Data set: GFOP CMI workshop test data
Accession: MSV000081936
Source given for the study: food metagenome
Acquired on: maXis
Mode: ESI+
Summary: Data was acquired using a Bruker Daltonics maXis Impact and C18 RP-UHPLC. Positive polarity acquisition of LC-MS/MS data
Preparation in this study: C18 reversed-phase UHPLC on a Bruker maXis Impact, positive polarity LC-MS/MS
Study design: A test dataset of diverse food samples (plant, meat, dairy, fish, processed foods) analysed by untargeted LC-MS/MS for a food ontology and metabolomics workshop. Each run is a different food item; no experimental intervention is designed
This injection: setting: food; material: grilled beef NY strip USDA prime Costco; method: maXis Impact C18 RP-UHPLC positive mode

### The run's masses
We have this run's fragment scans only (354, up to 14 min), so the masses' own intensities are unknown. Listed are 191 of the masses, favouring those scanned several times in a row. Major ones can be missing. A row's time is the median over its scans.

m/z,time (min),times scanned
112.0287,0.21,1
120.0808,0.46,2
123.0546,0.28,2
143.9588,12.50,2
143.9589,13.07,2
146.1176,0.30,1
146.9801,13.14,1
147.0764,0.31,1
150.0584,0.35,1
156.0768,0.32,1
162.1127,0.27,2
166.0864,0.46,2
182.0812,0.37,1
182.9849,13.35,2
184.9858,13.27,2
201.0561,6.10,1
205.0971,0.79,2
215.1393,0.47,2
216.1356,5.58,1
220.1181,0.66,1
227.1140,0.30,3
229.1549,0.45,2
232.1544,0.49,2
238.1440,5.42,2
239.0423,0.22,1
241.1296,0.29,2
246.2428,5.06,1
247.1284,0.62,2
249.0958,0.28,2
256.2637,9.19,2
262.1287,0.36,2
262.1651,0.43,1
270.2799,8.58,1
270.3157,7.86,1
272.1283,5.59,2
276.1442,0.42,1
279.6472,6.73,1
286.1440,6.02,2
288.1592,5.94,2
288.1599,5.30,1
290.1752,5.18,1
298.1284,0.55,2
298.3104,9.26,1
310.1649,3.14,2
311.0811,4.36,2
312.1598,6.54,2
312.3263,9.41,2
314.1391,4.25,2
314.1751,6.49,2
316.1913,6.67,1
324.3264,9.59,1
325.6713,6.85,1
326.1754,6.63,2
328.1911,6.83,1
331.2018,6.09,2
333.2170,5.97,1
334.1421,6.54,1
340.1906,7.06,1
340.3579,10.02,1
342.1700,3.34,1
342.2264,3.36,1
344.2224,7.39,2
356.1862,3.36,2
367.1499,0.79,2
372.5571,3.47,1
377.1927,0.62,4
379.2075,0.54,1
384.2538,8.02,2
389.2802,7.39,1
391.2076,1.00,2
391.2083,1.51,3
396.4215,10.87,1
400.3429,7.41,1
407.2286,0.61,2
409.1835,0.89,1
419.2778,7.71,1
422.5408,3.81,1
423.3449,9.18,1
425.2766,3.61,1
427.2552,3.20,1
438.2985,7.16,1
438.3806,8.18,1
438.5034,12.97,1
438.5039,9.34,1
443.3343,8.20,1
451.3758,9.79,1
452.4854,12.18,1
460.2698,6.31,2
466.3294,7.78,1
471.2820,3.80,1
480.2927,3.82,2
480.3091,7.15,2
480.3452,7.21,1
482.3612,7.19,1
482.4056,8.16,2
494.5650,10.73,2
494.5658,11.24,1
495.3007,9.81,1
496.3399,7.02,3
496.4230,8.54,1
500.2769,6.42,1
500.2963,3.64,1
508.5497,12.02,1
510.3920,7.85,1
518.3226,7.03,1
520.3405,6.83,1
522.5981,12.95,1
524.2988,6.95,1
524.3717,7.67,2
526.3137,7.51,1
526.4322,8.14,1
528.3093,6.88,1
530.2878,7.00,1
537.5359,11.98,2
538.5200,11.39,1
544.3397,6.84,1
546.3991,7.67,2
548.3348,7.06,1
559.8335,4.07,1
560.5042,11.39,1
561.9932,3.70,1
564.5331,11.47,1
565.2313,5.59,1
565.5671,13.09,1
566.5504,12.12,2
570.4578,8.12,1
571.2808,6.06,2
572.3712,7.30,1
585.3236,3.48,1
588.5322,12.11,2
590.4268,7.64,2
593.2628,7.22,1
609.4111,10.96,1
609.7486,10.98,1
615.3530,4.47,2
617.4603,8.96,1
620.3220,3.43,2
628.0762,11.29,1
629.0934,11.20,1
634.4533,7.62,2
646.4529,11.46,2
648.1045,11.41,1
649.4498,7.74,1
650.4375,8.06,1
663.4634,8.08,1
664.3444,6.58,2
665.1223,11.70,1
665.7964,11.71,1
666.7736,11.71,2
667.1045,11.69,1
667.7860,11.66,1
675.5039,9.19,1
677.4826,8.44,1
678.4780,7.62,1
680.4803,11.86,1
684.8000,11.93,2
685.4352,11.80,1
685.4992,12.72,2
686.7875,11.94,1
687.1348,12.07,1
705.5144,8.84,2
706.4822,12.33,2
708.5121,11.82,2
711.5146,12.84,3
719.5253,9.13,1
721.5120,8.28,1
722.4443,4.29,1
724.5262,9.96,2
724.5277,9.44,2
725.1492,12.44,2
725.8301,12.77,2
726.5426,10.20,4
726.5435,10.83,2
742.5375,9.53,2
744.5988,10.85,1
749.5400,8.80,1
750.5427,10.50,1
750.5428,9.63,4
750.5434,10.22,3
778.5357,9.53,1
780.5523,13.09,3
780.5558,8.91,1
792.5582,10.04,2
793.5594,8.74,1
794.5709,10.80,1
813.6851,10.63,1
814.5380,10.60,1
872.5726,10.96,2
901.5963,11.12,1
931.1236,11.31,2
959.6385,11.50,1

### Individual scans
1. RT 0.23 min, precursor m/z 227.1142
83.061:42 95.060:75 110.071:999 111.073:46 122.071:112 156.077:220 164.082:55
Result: Carnosine, C9H14N4O3, [M+H]+, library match (level 2). SMILES NCCC(O)=NC(Cc1cnc[nH]1)C(=O)O. Class: Organic acids and derivatives / Peptidomimetics.

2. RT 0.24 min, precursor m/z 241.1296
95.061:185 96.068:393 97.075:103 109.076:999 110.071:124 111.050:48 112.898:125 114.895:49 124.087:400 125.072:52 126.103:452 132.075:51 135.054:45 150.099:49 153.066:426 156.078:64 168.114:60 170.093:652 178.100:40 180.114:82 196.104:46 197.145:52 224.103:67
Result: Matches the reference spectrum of Anserine. Formula C10H16N4O3, ion [M+H]+, structure Cn1cncc1CC(N=C(O)CCN)C(=O)O. Belongs to Organic acids and derivatives > Peptidomimetics.

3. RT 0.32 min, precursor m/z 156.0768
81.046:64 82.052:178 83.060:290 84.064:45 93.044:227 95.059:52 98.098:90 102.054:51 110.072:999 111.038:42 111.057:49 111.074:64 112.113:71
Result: Putatively histidine (C6H9N3O2, [M+H]+): C(c1cnc[nH]1)C(N)C(=O)O. Belongs to Organic acids and derivatives / Carboxylic acids and derivatives.

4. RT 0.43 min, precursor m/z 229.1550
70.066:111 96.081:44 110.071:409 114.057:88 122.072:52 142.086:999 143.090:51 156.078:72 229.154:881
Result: [M]+ of C11H21N2O3, probably Tmap, CC(C(=O)N1CCCC1C(=O)[O-])[N+](C)(C)C. (p = 0.77).
Candidates for C11H20N2O3 [M]+, with the chance of each: Tmap, CC(C(=O)N1CCCC1C(=O)[O-])[N+](C)(C)C (77%); other (23%)

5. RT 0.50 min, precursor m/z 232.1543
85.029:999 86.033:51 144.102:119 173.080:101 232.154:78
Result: Fragments are those of a acylcarnitine. Mass fits CAR 4:0, C11H21NO4, as [M+H]+.

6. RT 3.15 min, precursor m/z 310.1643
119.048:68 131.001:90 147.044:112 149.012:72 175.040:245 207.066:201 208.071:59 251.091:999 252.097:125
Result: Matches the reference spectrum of Sinapine. Formula C16H24NO5, ion [M]+, structure COc1cc(C=CC(=O)OCC[N+](C)(C)C)cc(OC)c1O. (Phenylpropanoids and polyketides > Cinnamic acids and derivatives)

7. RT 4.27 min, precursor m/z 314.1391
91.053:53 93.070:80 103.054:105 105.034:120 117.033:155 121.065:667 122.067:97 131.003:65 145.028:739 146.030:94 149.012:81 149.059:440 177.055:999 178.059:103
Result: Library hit: feruloyltyramine; C18H19NO4; [M+H]+; COc1cc(C=CC(=O)NCCc2ccc(O)cc2)ccc1O. Isomers are not excluded. Compound class: Benzenoids > Phenols.

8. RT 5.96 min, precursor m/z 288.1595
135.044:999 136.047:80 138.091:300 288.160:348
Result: Putatively Piperanine (C17H21NO3, [M+H]+): O=C(C=CCCc1ccc2c(c1)OCO2)N1CCCCC1 A positional isomer or stereoisomer could give the same spectrum. Class: Benzodioxoles.

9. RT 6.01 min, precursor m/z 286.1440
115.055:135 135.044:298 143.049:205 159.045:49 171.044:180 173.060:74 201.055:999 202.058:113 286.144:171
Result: [M+H]+, C17H19NO3, O=C(C=CC=Cc1ccc2c(c1)OCO2)N1CCCCC1, Piperine [level 2]. (Alkaloids and derivatives)

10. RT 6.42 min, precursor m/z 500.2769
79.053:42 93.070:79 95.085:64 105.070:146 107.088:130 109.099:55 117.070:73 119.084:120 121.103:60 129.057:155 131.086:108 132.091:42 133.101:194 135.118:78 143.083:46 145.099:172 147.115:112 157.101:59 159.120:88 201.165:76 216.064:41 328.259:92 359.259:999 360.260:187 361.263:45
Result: Fragments are those of a lysophosphatidylethanolamine. Mass fits LPE 20:5, C25H42NO7P, as [M+H]+.

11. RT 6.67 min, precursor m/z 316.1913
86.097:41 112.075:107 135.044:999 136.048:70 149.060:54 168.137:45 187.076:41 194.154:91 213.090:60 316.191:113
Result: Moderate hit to piperettine, O=C(CCCCC=Cc1ccc2c(c1)OCO2)N1CCCCC1; C19H25NO3 as [M+H]+. The formula is firmer than the structure. Belongs to Organoheterocyclic compounds > Benzodioxoles.

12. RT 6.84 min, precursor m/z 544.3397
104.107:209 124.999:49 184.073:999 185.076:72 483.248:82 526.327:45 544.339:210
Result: Fragments are those of a lysophosphatidylcholine. Mass fits LPC 20:4, C28H50NO7P, as [M+H]+.

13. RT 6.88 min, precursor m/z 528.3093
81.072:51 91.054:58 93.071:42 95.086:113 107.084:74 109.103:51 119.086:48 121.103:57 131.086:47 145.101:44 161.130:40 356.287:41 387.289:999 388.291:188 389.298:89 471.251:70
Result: Fragments are those of a lysophosphatidylethanolamine. Mass fits LPE 22:5, C27H46NO7P, as [M+H]+.

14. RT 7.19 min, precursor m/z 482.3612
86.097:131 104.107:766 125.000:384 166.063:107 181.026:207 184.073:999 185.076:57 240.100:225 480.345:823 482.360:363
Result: Level 3: C24H52NO6P | [M+H]+ | LPC O-16:0 or isomer. Compound class: ether lysophosphatidylcholine.

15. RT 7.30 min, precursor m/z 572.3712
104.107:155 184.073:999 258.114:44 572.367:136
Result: lysophosphatidylcholine; LPC 22:4; C30H54NO7P; [M+H]+.

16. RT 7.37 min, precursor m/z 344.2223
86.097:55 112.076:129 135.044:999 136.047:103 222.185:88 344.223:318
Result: Level 2: Piperolein B | C21H29NO3 | [M+H]+ | O=C(CCCCCCC=Cc1ccc2c(c1)OCO2)N1CCCCC1. Class: Benzodioxoles.

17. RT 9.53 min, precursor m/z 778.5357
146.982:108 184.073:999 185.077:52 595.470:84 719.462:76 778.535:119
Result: [M+H]+ of PC 36:6, C44H76NO8P. (p = 0.99)

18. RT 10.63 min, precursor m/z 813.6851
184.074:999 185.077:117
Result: Level 3: SM 42:2;O2 | C47H93N2O6P | [M+H]+. Sum composition; the individual chains are not resolved.

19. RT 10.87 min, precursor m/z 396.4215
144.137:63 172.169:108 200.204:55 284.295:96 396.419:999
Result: [M+H]+ of C26H53NO; a weak lead is N-octyloctadecanamide, CCCCCCCCCCCCCCCCCC(=O)NCCCCCCCC or something close to it. This scan alone may not settle the call. (p = 0.51).
Candidates for C26H53NO [M+H]+, with the chance of each: N-octyloctadecanamide, CCCCCCCCCCCCCCCCCC(=O)NCCCCCCCC (11%); N-hexadecyldecanamide, CCCCCCCCCCCCCCCCNC(=O)CCCCCCCCC (10%); 16-methyl-N-octylheptadecanamide, CCCCCCCCNC(=O)CCCCCCCCCCCCCCC(C)C (6%); N,N-dioctyldecanamide, CCCCCCCCCC(=O)N(CCCCCCCC)CCCCCCCC (3%); other (70%)

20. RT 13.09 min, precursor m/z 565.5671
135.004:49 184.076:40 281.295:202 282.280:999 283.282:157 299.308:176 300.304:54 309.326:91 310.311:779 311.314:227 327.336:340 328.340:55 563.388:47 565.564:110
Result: [M+H]+ of C36H72N2O2; probably N-[2-(hexadecanoylamino)ethyl]octadecanamide, CCCCCCCCCCCCCCCCCC(=O)NCCNC(=O)CCCCCCCCCCCCCCC or a near isomer. (p = 0.73) Class: Fatty Acyls.

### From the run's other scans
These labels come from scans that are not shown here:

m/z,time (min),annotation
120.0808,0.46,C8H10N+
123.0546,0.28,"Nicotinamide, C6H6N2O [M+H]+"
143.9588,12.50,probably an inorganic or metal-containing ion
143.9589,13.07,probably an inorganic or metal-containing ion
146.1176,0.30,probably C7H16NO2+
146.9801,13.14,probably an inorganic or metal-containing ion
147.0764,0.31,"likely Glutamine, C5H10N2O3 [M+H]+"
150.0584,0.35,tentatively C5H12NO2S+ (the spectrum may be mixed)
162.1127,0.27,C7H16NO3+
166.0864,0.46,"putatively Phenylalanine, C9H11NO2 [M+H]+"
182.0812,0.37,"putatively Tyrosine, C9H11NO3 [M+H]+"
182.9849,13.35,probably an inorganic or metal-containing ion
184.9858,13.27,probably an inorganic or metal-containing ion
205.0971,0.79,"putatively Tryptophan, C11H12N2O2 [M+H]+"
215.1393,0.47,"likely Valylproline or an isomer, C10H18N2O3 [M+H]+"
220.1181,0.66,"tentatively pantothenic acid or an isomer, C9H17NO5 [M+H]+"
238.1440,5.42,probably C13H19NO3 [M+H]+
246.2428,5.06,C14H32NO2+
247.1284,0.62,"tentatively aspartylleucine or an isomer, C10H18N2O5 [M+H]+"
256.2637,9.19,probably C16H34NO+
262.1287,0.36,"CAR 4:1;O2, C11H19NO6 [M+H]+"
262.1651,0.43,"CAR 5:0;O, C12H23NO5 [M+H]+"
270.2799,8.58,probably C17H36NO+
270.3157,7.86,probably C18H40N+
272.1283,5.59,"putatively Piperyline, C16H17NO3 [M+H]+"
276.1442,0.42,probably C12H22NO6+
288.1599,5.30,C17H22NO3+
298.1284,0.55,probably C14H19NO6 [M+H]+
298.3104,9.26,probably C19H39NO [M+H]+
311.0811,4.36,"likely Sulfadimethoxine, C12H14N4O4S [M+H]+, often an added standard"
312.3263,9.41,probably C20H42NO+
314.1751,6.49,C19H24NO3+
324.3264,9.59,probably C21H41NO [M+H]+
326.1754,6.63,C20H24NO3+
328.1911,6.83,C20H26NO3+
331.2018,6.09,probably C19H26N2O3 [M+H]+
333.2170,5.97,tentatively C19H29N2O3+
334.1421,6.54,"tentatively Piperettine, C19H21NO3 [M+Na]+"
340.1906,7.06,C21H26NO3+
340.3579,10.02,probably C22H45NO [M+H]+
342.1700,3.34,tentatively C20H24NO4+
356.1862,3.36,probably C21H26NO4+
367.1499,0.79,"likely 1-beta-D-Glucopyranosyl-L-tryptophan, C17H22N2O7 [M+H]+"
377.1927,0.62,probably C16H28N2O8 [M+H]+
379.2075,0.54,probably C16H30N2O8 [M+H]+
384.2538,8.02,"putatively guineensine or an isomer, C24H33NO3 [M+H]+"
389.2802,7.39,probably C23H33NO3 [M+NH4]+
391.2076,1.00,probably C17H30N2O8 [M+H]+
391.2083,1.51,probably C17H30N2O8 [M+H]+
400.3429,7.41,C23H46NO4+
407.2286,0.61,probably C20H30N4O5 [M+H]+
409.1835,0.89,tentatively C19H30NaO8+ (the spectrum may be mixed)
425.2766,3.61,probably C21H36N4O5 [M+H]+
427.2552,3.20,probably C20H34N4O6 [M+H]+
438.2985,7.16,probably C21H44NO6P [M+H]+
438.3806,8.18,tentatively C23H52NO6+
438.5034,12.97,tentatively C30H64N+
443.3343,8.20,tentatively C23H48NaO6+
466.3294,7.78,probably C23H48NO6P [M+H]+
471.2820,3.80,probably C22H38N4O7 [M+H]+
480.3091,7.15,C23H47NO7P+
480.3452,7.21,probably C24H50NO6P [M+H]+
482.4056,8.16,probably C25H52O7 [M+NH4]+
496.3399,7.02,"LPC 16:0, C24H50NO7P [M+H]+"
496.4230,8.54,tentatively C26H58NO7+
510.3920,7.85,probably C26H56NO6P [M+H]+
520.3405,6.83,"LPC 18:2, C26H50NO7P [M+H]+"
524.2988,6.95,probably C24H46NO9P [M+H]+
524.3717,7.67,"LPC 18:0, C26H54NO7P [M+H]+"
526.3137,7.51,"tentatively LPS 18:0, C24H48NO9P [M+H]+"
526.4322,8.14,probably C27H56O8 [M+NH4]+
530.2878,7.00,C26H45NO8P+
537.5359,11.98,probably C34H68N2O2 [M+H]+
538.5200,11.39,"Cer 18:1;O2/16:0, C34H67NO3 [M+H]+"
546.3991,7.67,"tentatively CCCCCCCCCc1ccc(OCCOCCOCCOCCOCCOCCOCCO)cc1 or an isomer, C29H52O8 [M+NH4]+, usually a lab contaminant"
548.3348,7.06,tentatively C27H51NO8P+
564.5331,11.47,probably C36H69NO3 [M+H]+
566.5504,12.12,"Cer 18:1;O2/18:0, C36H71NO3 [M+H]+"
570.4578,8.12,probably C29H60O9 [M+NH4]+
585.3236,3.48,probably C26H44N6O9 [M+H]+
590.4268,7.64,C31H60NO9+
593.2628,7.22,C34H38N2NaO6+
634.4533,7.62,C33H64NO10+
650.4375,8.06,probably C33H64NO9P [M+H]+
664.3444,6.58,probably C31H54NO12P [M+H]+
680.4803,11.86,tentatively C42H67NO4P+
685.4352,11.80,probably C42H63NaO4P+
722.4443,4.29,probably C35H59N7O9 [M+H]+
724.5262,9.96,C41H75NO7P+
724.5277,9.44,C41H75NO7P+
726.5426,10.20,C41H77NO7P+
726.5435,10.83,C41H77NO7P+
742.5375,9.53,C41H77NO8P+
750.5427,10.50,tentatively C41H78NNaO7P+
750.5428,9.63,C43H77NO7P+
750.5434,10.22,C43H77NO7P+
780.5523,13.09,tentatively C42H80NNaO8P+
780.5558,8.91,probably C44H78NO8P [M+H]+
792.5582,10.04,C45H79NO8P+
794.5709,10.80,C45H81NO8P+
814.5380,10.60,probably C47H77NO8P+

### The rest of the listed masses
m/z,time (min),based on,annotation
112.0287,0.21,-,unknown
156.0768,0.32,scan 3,"putatively histidine, C6H9N3O2 [M+H]+"
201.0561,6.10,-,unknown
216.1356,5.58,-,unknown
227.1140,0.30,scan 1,"putatively Carnosine, C9H14N4O3 [M+H]+"
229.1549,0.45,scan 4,"likely Tmap, C11H21N2O3 [M]+"
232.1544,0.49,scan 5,"CAR 4:0, C11H21NO4 [M+H]+"
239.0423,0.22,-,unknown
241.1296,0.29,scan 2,"putatively Anserine, C10H16N4O3 [M+H]+"
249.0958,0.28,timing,probably [M+Na]+ of the molecule that gives 227.1140 (putatively Carnosine)
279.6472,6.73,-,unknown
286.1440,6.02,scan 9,"putatively Piperine, C17H19NO3 [M+H]+"
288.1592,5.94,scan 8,"putatively Piperanine, C17H21NO3 [M+H]+"
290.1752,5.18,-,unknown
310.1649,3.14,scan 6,"putatively Sinapine, C16H24NO5 [M]+"
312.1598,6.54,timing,probably [M+H]+ of the molecule that gives 334.1421 (tentatively Piperettine)
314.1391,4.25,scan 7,"putatively feruloyltyramine, C18H19NO4 [M+H]+"
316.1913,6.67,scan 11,"tentatively piperettine or an isomer, C19H25NO3 [M+H]+"
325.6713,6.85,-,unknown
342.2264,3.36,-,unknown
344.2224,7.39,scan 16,"putatively Piperolein B, C21H29NO3 [M+H]+"
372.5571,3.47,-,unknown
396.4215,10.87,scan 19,"tentatively N-octyloctadecanamide or an isomer, C26H53NO [M+H]+, usually a lab contaminant"
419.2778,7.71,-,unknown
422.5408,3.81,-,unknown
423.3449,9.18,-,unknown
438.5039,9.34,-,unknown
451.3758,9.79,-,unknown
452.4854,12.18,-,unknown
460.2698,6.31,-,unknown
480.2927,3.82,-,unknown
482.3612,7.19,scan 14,"tentatively LPC O-16:0 or an isomer, C24H52NO6P [M+H]+"
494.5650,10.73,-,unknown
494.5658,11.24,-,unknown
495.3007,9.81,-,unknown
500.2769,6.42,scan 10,"LPE 20:5, C25H42NO7P [M+H]+"
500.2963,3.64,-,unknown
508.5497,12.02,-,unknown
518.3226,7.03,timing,probably [M+Na]+ of the molecule that gives 496.3399 (LPC 16:0)
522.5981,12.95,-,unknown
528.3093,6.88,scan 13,"LPE 22:5, C27H46NO7P [M+H]+"
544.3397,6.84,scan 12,"LPC 20:4, C28H50NO7P [M+H]+"
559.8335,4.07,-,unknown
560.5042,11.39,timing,probably [M+Na]+ of the molecule that gives 538.5200 (Cer 18:1;O2/16:0)
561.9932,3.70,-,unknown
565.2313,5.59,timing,probably [2M+Na]+ of the molecule that gives 272.1283 (putatively Piperyline)
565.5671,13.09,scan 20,"likely N-[2-(hexadecanoylamino)ethyl]octadecanamide or an isomer, C36H72N2O2 [M+H]+, usually a lab contaminant"
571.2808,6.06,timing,probably [2M+H]+ of the molecule that gives 286.1440 (putatively Piperine)
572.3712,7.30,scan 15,"LPC 22:4, C30H54NO7P [M+H]+"
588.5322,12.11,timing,probably [M+Na]+ of the molecule that gives 566.5504 (Cer 18:1;O2/18:0)
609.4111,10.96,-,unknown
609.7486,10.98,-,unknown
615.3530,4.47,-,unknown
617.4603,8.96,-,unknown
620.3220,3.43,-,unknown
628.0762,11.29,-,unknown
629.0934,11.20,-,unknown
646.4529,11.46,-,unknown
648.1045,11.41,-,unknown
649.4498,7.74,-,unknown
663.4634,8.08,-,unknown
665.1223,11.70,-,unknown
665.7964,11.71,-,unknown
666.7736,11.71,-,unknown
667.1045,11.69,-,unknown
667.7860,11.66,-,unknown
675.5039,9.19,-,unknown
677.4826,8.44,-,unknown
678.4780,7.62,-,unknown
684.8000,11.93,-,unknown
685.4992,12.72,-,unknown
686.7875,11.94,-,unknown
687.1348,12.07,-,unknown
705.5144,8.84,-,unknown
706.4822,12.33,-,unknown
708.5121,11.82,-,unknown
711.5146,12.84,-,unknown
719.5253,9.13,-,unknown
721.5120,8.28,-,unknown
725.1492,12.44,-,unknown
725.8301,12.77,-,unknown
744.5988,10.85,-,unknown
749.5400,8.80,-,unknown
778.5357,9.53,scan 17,"PC 36:6, C44H76NO8P [M+H]+"
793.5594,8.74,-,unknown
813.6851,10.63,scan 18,"SM 42:2;O2, C47H93N2O6P [M+H]+"
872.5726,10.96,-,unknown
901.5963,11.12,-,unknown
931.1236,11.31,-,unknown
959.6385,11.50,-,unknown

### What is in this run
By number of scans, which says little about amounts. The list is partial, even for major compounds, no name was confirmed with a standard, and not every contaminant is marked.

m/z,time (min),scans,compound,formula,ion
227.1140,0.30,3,putatively Carnosine,C9H14N4O3,[M+H]+
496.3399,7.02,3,LPC 16:0,C24H50NO7P,[M+H]+
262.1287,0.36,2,CAR 4:1;O2,C11H19NO6,[M+H]+
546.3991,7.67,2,"tentatively CCCCCCCCCc1ccc(OCCOCCOCCOCCOCCOCCOCCO)cc1 or an isomer, usually a lab contaminant",C29H52O8,[M+NH4]+
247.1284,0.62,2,tentatively aspartylleucine or an isomer,C10H18N2O5,[M+H]+
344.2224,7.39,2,putatively Piperolein B,C21H29NO3,[M+H]+
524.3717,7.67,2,LPC 18:0,C26H54NO7P,[M+H]+
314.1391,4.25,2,putatively feruloyltyramine,C18H19NO4,[M+H]+
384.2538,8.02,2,putatively guineensine or an isomer,C24H33NO3,[M+H]+
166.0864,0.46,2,putatively Phenylalanine,C9H11NO2,[M+H]+
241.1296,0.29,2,putatively Anserine,C10H16N4O3,[M+H]+
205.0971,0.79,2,putatively Tryptophan,C11H12N2O2,[M+H]+
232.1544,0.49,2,CAR 4:0,C11H21NO4,[M+H]+
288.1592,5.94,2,putatively Piperanine,C17H21NO3,[M+H]+
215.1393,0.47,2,likely Valylproline or an isomer,C10H18N2O3,[M+H]+
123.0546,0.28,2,Nicotinamide,C6H6N2O,[M+H]+
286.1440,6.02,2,putatively Piperine,C17H19NO3,[M+H]+
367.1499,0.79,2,likely 1-beta-D-Glucopyranosyl-L-tryptophan,C17H22N2O7,[M+H]+
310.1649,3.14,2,putatively Sinapine,C16H24NO5,[M]+
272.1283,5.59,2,putatively Piperyline,C16H17NO3,[M+H]+
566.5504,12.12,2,Cer 18:1;O2/18:0,C36H71NO3,[M+H]+
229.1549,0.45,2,likely Tmap,C11H21N2O3,[M]+
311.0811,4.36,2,"likely Sulfadimethoxine, often an added standard",C12H14N4O4S,[M+H]+
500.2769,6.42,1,LPE 20:5,C25H42NO7P,[M+H]+
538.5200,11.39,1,Cer 18:1;O2/16:0,C34H67NO3,[M+H]+
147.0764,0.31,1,likely Glutamine,C5H10N2O3,[M+H]+
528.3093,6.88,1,LPE 22:5,C27H46NO7P,[M+H]+
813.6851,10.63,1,SM 42:2;O2,C47H93N2O6P,[M+H]+
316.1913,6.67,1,tentatively piperettine or an isomer,C19H25NO3,[M+H]+
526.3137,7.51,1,tentatively LPS 18:0,C24H48NO9P,[M+H]+
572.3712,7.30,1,LPC 22:4,C30H54NO7P,[M+H]+
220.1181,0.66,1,tentatively pantothenic acid or an isomer,C9H17NO5,[M+H]+
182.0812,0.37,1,putatively Tyrosine,C9H11NO3,[M+H]+
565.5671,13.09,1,"likely N-[2-(hexadecanoylamino)ethyl]octadecanamide or an isomer, usually a lab contaminant",C36H72N2O2,[M+H]+
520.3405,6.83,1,LPC 18:2,C26H50NO7P,[M+H]+
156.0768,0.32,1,putatively histidine,C6H9N3O2,[M+H]+
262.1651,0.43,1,CAR 5:0;O,C12H23NO5,[M+H]+
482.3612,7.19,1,tentatively LPC O-16:0 or an isomer,C24H52NO6P,[M+H]+
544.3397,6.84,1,LPC 20:4,C28H50NO7P,[M+H]+
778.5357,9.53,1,PC 36:6,C44H76NO8P,[M+H]+
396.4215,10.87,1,"tentatively N-octyloctadecanamide or an isomer, usually a lab contaminant",C26H53NO,[M+H]+